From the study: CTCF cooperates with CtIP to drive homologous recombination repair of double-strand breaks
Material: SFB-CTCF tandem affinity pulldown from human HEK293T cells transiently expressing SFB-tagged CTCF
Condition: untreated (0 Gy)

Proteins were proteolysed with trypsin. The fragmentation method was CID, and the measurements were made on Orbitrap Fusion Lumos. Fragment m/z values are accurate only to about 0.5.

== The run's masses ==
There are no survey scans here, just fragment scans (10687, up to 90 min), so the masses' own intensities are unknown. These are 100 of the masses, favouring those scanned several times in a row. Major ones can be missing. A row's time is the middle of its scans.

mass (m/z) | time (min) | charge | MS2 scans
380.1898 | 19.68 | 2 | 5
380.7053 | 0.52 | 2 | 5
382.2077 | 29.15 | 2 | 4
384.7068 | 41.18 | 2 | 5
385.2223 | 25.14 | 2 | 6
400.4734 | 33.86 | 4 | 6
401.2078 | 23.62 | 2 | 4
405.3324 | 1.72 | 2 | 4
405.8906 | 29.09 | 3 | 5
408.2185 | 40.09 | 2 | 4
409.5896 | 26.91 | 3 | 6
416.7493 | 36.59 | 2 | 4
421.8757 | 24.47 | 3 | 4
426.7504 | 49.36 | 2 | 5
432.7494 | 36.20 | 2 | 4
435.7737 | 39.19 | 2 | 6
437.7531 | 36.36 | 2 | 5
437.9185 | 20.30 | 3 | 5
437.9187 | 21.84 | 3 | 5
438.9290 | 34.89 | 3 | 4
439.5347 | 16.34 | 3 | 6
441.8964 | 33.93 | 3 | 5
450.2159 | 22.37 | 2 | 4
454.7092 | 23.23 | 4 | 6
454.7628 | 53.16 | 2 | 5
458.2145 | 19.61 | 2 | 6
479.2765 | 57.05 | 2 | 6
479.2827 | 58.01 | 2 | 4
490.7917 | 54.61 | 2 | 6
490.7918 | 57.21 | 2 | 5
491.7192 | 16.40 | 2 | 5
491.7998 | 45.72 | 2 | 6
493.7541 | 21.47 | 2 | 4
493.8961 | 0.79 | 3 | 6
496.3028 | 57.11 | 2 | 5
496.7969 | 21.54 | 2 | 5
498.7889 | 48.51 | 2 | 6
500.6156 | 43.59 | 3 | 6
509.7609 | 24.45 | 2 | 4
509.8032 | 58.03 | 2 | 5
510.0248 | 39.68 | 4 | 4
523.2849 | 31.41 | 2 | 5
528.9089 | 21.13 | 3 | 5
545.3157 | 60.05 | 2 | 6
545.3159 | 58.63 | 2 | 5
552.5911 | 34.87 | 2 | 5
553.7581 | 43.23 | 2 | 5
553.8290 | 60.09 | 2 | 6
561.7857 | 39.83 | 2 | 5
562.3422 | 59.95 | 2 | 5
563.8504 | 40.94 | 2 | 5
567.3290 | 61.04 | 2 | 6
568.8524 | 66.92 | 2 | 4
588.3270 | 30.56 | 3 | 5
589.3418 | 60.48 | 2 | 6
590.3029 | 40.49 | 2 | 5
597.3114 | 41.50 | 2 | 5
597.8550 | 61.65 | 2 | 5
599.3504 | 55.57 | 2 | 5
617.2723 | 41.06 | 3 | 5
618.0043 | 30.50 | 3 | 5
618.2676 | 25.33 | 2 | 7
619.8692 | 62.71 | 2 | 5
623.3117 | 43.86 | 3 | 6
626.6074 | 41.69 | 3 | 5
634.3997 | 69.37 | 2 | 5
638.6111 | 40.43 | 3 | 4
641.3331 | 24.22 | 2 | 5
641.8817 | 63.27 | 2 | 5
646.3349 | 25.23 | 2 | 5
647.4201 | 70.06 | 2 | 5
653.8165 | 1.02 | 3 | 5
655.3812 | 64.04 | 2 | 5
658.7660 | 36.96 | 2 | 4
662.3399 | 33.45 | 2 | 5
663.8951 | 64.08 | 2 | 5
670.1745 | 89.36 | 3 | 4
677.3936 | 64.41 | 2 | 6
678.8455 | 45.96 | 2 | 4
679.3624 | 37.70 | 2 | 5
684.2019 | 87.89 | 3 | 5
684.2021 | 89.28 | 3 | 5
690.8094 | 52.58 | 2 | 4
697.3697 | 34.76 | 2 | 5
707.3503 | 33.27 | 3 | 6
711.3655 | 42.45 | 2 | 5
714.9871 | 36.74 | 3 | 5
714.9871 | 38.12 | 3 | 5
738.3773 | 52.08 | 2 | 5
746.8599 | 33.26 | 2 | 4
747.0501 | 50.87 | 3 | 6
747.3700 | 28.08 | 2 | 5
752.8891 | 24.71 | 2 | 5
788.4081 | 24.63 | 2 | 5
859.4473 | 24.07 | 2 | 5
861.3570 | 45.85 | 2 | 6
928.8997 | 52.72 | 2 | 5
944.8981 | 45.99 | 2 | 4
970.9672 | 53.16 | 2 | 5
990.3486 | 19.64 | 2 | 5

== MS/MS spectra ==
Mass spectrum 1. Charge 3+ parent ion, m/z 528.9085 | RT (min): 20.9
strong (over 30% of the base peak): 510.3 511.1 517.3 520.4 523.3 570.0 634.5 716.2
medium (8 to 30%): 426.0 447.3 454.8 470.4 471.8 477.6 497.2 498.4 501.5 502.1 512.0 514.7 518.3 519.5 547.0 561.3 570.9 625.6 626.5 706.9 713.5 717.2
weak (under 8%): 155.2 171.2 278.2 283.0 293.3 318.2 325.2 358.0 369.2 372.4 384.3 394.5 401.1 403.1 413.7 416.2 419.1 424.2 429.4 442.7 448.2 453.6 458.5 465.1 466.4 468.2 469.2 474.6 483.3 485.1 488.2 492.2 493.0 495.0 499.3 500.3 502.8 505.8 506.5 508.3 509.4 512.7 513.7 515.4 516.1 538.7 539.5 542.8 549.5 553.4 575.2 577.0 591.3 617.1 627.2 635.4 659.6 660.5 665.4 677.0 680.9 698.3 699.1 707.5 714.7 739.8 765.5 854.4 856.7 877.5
Peaks accounted for: y3 +GHR at 369.2, y7 at 713.5, y8 2+ +H at 426.0, y12 2+ at 570.0, y13 2+ +E at 634.5, y14 2+ +Y at 716.2, y14 3+ at 477.6, y15 3+ +P at 510.3, b2 +GP at 155.2, b3 +Y at 318.2, b4 +E at 447.3, b6 +SG at 591.3, y14-H2O 2+ at 706.9, b11-H2O 2+ at 514.7, prec-H2O 3+ at 523.3, b4 isotope at 448.2
Top candidate: GPYESGSGHSSGLGHR
Assignment confidence: 0.98
Also possible: none

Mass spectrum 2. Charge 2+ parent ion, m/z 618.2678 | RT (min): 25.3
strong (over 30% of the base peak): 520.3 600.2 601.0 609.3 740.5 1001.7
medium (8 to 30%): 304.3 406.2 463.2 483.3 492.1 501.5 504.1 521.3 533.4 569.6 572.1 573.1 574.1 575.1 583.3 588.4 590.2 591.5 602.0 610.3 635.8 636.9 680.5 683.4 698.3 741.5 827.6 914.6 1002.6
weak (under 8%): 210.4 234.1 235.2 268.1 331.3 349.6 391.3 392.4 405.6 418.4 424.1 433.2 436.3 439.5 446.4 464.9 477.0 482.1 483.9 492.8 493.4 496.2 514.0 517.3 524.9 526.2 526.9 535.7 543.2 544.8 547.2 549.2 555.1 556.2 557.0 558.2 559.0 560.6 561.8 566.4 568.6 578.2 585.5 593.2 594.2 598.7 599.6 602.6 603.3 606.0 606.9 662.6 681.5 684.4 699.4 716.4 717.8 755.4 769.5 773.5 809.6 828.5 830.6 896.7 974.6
Peaks accounted for: y4 at 406.2, y5 +G at 463.2, y6 +G at 520.3, y7 +Y at 683.4, y8 +G at 740.5, y9 +S at 827.6, y10 +S at 914.6, y11 +S at 1001.7, y11 2+ at 501.5, b2 +FS at 235.2, b5 +SSS at 496.2, b7 +GY at 716.4, b8 +G at 773.5, b9 +G at 830.6, b11 +GS at 974.6, y9-H2O at 809.6, b3-H2O at 304.3, b4-H2O at 391.3, b7-H2O at 698.3, b8-H2O at 755.4, prec-H2O 2+ at 609.3, y6 isotope at 521.3, y7 isotope at 684.4, b7-H2O isotope at 699.4, y8 isotope at 741.5, y9 isotope at 828.5, y11 isotope at 1002.6
Top candidate: FSSSSGYGGGSSR
Assignment confidence: 0.99
Also possible: none

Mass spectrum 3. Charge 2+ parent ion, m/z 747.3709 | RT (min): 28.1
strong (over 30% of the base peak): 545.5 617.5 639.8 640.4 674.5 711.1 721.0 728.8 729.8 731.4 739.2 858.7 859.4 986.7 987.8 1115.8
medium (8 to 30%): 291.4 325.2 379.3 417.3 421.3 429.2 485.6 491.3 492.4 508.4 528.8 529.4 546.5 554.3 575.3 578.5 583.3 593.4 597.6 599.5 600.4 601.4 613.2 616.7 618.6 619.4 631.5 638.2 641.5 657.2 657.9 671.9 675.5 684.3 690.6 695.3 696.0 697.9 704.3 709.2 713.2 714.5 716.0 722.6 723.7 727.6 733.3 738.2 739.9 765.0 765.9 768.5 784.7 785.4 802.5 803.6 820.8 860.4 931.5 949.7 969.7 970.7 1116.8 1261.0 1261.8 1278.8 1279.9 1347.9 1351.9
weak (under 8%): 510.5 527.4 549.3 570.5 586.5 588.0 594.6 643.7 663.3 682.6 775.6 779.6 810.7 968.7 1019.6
Peaks accounted for: y3 +NRK at 417.3, y4 +Q at 545.5, y5 +E at 674.5, y7 +LA at 858.7, y8 +Q at 986.7, y9 +E at 1115.8, y10 +Y at 1278.8, y11 2+ +Q at 704.3, b3 +SQY at 379.3, b4 +E at 508.4, b8 at 949.7, b11 +QNR at 1347.9, y4-H2O at 527.4, y6-H2O at 727.6, y8-H2O at 968.7, y8-NH3 at 969.7, y9-H2O 2+ at 549.3, b4-NH3 at 491.3, b6-H2O at 731.4, b7-H2O at 802.5, b8-H2O at 931.5, y4 isotope at 546.5, y5 isotope at 675.5, y9 isotope at 1116.8
Top candidate: SQYEQLAEQNRK
Assignment confidence: 0.99
Also possible: none

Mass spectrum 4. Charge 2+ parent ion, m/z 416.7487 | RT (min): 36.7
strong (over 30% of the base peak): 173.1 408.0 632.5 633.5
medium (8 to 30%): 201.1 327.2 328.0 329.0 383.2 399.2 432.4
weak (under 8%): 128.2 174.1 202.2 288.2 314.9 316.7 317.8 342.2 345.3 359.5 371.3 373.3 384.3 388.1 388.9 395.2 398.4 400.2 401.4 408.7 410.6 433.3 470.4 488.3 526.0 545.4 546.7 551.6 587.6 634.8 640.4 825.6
Peaks accounted for: y3 +VAR at 345.3, y4 +S at 432.4, y5 +I at 545.4, y6 +S at 632.5, y6 2+ at 316.7, b2 +SI at 201.1, b3 +S at 288.2, b4 +I at 401.4, b5 +S at 488.3, y3-H2O at 327.2, b4-H2O at 383.2, b5-H2O at 470.4, b7-H2O at 640.4, a2 at 173.1, prec-H2O 2+ at 408.0, y4 isotope at 433.3, y6 isotope at 633.5
Top candidate: SISISVAR
Assignment confidence: 0.99
Also possible: none

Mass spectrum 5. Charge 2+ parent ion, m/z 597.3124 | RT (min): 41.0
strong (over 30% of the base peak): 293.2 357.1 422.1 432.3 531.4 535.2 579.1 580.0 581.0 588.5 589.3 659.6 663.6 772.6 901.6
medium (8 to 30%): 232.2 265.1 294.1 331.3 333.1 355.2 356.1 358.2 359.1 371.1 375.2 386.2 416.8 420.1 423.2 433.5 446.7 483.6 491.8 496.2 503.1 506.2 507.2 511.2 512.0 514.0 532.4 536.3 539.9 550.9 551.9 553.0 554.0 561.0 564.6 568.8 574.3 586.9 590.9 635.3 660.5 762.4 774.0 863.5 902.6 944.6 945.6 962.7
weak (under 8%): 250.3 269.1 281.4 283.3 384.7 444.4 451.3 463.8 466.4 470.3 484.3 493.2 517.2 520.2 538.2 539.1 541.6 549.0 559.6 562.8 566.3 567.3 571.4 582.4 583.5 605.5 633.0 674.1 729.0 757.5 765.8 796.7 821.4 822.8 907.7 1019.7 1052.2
Peaks accounted for: y2 +GR at 232.2, y3 +V at 331.3, y4 +T at 432.3, y5 +V at 531.4, y6 +Q at 659.6, y7 +L at 772.6, y8 +E at 901.6, y8 2+ at 451.3, b2 +YE at 293.2, b3 +E at 422.1, b4 +L at 535.2, b6 +QV at 762.4, b7 +T at 863.5, b8 +V at 962.7, b9 +G at 1019.7, b4-H2O at 517.2, b8-H2O at 944.6, a2 at 265.1, prec-H2O 2+ at 588.5, b3 isotope at 423.2, y4 isotope at 433.5, y5 isotope at 532.4, b4 isotope at 536.3, y6 isotope at 660.5, y8 isotope at 902.6, b8-H2O isotope at 945.6
Top candidate: YEELQVTVGR
Assignment confidence: 0.99
Also possible: none

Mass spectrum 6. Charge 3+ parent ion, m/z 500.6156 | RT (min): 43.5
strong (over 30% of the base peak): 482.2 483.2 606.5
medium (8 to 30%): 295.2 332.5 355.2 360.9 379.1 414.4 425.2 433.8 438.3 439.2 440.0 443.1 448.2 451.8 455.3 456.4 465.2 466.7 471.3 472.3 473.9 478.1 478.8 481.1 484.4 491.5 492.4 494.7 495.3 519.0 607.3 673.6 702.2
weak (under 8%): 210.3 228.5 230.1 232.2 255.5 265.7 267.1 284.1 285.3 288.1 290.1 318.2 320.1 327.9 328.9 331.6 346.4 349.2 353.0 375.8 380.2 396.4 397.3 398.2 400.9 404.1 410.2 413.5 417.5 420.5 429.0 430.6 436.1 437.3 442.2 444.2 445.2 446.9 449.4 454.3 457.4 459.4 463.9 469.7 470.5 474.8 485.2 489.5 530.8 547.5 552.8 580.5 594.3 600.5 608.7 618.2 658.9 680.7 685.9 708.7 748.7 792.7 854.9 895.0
Peaks accounted for: y3 +FGR at 379.1, y4 +V at 478.1, y5 +Q at 606.5, y13 2+ at 702.2, b9 2+ at 448.2, prec-H2O 3+ at 494.7, y3 isotope at 380.2, y5 isotope at 607.3
Top candidate: PSKGPLQSVQVFGR
Assignment confidence: 0.95
Also possible: none

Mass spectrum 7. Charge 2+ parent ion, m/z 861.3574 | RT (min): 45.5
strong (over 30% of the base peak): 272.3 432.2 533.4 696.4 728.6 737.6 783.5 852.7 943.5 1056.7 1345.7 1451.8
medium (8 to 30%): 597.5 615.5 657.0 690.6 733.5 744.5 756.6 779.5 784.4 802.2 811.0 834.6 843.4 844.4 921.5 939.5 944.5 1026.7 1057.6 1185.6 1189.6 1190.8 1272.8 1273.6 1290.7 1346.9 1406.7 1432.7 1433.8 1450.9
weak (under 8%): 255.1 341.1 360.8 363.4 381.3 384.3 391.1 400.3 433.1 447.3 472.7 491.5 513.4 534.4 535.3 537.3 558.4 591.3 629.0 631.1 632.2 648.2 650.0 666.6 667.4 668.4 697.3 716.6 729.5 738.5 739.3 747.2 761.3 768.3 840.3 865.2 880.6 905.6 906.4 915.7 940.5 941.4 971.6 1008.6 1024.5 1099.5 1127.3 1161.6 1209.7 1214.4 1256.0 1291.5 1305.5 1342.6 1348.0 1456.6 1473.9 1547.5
Peaks accounted for: y2 +PR at 272.3, y3 +C[Carbamidomethyl] at 432.2, y4 +T at 533.4, y5 +Y at 696.4, y6 +S at 783.5, y7 +C[Carbamidomethyl] at 943.5, y8 +L at 1056.7, y9 +E at 1185.6, y10 +C[Carbamidomethyl] at 1345.7, y11 2+ +Q at 737.6, y12 2+ +F at 811.0, b4 at 537.3, b6 +EL at 779.5, b7 +C[Carbamidomethyl] at 939.5, b9 +SY at 1189.6, b10 +T at 1290.7, y11-NH3 at 1456.6, y11-H2O 2+ at 728.6, y12-H2O 2+ at 802.2, b7-H2O at 921.5, b8-H2O at 1008.6, b11-H2O at 1432.7, a9 at 1161.6, prec-H2O 2+ at 852.7, y3 isotope at 433.1, y4 isotope at 534.4, y5 isotope at 697.3, y6 isotope at 784.4, b7 isotope at 940.5, y7 isotope at 944.5, y8 isotope at 1057.6, b11-H2O isotope at 1433.8
Top candidate: TFQC[Carbamidomethyl]ELC[Carbamidomethyl]SYTC[Carbamidomethyl]PR
Assignment confidence: 0.99
Also possible: none

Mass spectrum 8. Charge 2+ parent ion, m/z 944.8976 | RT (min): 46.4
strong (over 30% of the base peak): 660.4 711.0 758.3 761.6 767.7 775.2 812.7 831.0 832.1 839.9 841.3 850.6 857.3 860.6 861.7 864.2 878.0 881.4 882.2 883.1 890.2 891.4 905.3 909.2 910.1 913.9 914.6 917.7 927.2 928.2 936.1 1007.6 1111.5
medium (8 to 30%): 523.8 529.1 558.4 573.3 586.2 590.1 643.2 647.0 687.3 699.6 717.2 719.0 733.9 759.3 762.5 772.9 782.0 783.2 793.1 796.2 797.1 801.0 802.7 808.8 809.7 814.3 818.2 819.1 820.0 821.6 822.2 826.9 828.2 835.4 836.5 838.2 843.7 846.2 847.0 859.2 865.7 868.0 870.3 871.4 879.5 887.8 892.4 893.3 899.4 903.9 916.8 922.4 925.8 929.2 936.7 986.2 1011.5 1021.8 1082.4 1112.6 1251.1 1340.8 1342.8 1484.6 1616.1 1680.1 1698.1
Peaks accounted for: y5 at 573.3, y6 +S at 660.4, y7 +T at 761.6, y8 +V at 860.6, y9 +F at 1007.6, b7 at 882.2, b7-H2O at 864.2, b8-H2O at 1011.5, b13-H2O at 1484.6, prec-H2O 2+ at 936.1, y7 isotope at 762.5
Top candidate: C[Carbamidomethyl]NDC[Carbamidomethyl]NM[Oxidation]AFVTSGELVR
Assignment confidence: 0.90
Also possible: none

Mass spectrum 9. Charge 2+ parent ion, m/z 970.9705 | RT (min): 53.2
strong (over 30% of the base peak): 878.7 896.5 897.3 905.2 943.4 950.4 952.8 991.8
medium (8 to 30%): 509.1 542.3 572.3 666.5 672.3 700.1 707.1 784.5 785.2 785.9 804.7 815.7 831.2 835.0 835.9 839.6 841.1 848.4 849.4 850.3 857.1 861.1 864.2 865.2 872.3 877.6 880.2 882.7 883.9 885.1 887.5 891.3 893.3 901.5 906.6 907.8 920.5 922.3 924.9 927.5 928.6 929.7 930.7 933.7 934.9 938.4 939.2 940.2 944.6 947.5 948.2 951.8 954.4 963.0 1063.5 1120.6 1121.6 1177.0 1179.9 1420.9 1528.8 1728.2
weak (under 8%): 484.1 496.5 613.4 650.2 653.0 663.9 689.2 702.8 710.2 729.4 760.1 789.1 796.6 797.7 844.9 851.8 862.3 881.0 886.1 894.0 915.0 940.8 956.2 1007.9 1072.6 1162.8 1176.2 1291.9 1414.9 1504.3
Peaks accounted for: y8 at 950.4, y9 +L at 1063.5, y10 +V at 1162.8, b8 at 878.7, b9 +L at 991.8, b9 2+ at 496.5, b10 +E at 1120.6, b12 +GN at 1291.9, b13 +E at 1420.9, b16 2+ +QFI at 905.2, b10 isotope at 1121.6
Top candidate: LGEHNIDVLEGNEQFIN
Assignment confidence: 0.99
Also possible: none

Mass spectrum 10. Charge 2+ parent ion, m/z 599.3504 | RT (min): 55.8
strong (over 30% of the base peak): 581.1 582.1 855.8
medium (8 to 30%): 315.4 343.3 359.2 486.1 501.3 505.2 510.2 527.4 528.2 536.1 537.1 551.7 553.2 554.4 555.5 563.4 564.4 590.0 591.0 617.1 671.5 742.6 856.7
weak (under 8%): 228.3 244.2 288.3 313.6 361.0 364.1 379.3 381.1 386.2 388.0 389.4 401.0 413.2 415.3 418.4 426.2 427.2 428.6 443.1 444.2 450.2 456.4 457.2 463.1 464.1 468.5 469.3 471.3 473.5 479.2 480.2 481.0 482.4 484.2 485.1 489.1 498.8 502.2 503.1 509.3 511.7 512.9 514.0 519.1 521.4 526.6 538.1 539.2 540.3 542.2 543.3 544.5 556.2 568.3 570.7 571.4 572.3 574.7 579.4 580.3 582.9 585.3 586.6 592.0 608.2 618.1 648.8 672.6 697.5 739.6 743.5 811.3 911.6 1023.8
Peaks accounted for: y2 +LR at 288.3, y6 at 671.5, y7 +A at 742.6, y8 +I at 855.8, b3 +DAG at 244.2, b4 +V at 343.3, b5 +I at 456.4, b6 +A at 527.4, b8 +GL at 697.5, b11 +NVL at 1023.8, y6 isotope at 672.6, y7 isotope at 743.5, y8 isotope at 856.7
Top candidate: DAGVIAGLNVLR
Assignment confidence: 0.99
Also possible: none

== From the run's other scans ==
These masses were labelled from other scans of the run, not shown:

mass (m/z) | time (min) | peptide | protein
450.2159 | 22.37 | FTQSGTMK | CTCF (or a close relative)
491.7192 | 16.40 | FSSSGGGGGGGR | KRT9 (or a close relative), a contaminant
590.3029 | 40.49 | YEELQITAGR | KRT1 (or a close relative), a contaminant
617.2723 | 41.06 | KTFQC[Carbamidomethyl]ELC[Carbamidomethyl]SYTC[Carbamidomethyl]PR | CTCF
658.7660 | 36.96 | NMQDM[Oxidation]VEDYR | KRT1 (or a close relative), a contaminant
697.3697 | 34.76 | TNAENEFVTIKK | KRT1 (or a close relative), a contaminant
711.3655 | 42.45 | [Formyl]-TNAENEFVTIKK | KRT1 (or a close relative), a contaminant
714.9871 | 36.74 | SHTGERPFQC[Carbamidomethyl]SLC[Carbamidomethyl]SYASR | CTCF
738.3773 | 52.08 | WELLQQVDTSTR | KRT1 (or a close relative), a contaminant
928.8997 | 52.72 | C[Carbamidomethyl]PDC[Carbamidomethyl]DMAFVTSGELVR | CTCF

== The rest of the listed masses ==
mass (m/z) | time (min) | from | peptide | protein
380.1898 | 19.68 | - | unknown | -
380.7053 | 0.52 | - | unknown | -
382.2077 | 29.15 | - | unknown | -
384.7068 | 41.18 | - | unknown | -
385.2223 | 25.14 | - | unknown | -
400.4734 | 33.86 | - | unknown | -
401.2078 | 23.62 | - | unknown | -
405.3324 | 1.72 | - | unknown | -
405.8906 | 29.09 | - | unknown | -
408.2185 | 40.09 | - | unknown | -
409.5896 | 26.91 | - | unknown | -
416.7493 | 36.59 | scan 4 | SISISVAR | KRT1 (or a close relative), a contaminant
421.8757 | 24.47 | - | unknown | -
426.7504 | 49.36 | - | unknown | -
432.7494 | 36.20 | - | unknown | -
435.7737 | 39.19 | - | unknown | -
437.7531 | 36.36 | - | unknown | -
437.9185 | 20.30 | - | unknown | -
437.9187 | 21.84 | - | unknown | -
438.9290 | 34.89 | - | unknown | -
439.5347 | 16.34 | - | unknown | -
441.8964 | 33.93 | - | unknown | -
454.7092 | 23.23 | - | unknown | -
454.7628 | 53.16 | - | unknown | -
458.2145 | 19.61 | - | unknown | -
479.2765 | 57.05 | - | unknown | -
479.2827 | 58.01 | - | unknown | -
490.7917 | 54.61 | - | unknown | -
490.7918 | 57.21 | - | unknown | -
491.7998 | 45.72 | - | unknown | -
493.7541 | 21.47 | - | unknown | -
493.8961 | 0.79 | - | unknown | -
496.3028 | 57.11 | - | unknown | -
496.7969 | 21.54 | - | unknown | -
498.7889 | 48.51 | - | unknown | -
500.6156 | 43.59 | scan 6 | PSKGPLQSVQVFGR | RPS16
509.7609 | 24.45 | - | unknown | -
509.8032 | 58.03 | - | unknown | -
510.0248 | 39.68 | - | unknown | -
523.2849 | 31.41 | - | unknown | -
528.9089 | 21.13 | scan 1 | GPYESGSGHSSGLGHR | HRNR, a contaminant
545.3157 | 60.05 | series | likely a PEG-type polymer or detergent, one of a series 44.026 Da apart in neutral mass | -
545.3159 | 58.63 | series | likely a PEG-type polymer or detergent, one of a series 44.026 Da apart in neutral mass | -
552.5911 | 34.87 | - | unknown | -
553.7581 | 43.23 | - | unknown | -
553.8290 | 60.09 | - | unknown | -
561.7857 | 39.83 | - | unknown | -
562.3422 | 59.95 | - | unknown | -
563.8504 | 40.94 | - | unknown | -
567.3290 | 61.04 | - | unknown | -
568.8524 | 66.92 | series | likely a PEG-type polymer or detergent, one of a series 44.026 Da apart in neutral mass | -
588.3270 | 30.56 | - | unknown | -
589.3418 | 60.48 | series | likely a PEG-type polymer or detergent, one of a series 44.026 Da apart in neutral mass | -
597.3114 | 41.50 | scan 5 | YEELQVTVGR | KRT2 (or a close relative), a contaminant
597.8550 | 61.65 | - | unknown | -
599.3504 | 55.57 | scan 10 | DAGVIAGLNVLR | HSPA1A (or a close relative)
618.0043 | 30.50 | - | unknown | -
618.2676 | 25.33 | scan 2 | FSSSSGYGGGSSR | KRT9 (or a close relative), a contaminant
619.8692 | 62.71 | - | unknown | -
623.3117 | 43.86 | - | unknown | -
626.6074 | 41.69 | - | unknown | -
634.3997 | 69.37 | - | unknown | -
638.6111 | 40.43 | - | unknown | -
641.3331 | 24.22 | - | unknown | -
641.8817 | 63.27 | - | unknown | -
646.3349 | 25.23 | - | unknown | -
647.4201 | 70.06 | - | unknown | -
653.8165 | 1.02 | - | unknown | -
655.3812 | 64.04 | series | likely a PEG-type polymer or detergent, one of a series 44.026 Da apart in neutral mass | -
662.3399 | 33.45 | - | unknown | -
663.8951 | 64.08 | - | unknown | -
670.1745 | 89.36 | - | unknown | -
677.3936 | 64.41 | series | likely a PEG-type polymer or detergent, one of a series 44.026 Da apart in neutral mass | -
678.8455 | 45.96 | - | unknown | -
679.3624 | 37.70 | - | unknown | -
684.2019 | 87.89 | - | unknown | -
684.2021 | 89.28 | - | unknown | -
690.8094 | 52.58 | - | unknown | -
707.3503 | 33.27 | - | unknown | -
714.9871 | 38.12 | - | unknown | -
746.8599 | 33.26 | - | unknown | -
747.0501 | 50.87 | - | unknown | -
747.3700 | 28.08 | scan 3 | SQYEQLAEQNRK | KRT10 (or a close relative), a contaminant
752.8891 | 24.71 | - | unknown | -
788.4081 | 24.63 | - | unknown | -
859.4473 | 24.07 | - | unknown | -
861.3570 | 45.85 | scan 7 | TFQC[Carbamidomethyl]ELC[Carbamidomethyl]SYTC[Carbamidomethyl]PR | CTCF
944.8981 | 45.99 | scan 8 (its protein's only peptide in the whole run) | C[Carbamidomethyl]NDC[Carbamidomethyl]NM[Oxidation]AFVTSGELVR | CTCFL (rests on one peptide)
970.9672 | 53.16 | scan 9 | LGEHNIDVLEGNEQFIN | Trypsin (P00761) of Sus scrofa, a contaminant
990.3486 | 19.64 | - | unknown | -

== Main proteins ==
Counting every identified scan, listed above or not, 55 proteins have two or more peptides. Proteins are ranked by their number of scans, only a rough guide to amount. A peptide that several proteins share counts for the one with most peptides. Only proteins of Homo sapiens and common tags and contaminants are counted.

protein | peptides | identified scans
Keratin, type II cytoskeletal 1 (KRT1, P04264), a common contaminant | 23 | 51
Keratin, type II cytoskeletal 2 epidermal (KRT2, P35908), a common contaminant | 22 | 41
Keratin, type I cytoskeletal 10 (KRT10, P13645), a common contaminant | 16 | 37
Transcriptional repressor CTCF (CTCF, P49711) | 10 | 33
Keratin, type I cytoskeletal 9 (KRT9, P35527), a common contaminant | 14 | 27
Heat shock 70 kDa protein 1A (HSPA1A, P0DMV8) | 11 | 20
Histone H1.4 (H1-4, P10412) | 7 | 14
Keratin, type II cytoskeletal 5 (KRT5, P13647), a common contaminant | 9 | 12
Hornerin (HRNR, Q86YZ3), a common contaminant | 8 | 11
Keratin, type I cytoskeletal 14 (KRT14, P02533), a common contaminant | 7 | 9
Small ribosomal subunit protein uS3 (RPS3, P23396) | 5 | 9
Probable ATP-dependent RNA helicase DDX17 (DDX17, Q92841) | 5 | 7
Heat shock cognate 71 kDa protein (HSPA8, P11142) | 4 | 7
Small ribosomal subunit protein uS9 (RPS16, P62249) | 4 | 7
Keratin, type II cytoskeletal 6B (KRT6B, P04259), a common contaminant | 5 | 6
Heterogeneous nuclear ribonucleoprotein U (HNRNPU, Q00839) | 4 | 6
Large ribosomal subunit protein eL18 (RPL18, Q07020) | 4 | 6
Trypsin (P00761, Sus scrofa), a common contaminant | 4 | 6
Large ribosomal subunit protein eL24 (RPL24, P83731) | 3 | 6
Small ribosomal subunit protein uS17 (RPS11, P62280) | 3 | 6
ATP-dependent RNA helicase A (DHX9, Q08211) | 5 | 5
Small ribosomal subunit protein eS4, X isoform (RPS4X, P62701) | 4 | 5
Large ribosomal subunit protein uL24 (RPL26, P61254) | 3 | 5
Large ribosomal subunit protein uL4 (RPL4, P36578) | 2 | 5
Small ribosomal subunit protein eS8 (RPS8, P62241) | 2 | 5
Kinesin-like protein KIF2A (KIF2A, O00139) | 4 | 4
Large ribosomal subunit protein uL5 (RPL11, P62913) | 3 | 4
Small ribosomal subunit protein uS11 (RPS14, P62263) | 3 | 4
Small ribosomal subunit protein uS5 (RPS2, P15880) | 3 | 4
Large ribosomal subunit protein uL30 (RPL7, P18124) | 2 | 4
Heterogeneous nuclear ribonucleoprotein A1 (HNRNPA1, P09651) | 2 | 4
Small ribosomal subunit protein eS19 (RPS19, P39019) | 3 | 3
Large ribosomal subunit protein eL13 (RPL13, P26373) | 3 | 3
Large ribosomal subunit protein eL30 (RPL30, P62888) | 2 | 3
Small ribosomal subunit protein uS13 (RPS18, P62269) | 2 | 3
Small ribosomal subunit protein eS25 (RPS25, P62851) | 2 | 3
Large ribosomal subunit protein eL19 (RPL19, P84098) | 2 | 3
Interleukin enhancer-binding factor 3 (ILF3, Q12906) | 2 | 3
Large ribosomal subunit protein eL8 (RPL7A, P62424) | 2 | 3
Histone H1.2 (H1-2, P16403) | 2 | 3
Small ribosomal subunit protein eS1 (RPS3A, P61247) | 2 | 3
Large ribosomal subunit protein eL20 (RPL18A, Q02543) | 2 | 3
Small ribosomal subunit protein eS17 (RPS17, P08708) | 2 | 2
Caprin-1 (CAPRIN1, Q14444) | 2 | 2
Large ribosomal subunit protein uL22 (RPL17, P18621) | 2 | 2
Cytoskeleton-associated protein 4 (CKAP4, Q07065) | 2 | 2
Heterogeneous nuclear ribonucleoprotein U-like protein 1 (HNRNPUL1, Q9BUJ2) | 2 | 2
Large ribosomal subunit protein eL42 (RPL36A, P83881) | 2 | 2
Zinc finger CCCH-type antiviral protein 1 (ZC3HAV1, Q7Z2W4) | 2 | 2
Small ribosomal subunit protein eS24 (RPS24, P62847) | 2 | 2
Dermcidin (DCD, P81605), a common contaminant | 2 | 2
Desmoglein-1 (DSG1, Q02413), a common contaminant | 2 | 2
Microtubule-associated protein 4 (MAP4, P27816) | 2 | 2
Probable ATP-dependent RNA helicase DHX37 (DHX37, Q8IY37) | 2 | 2
Large ribosomal subunit protein uL15 (RPL27A, P46776) | 2 | 2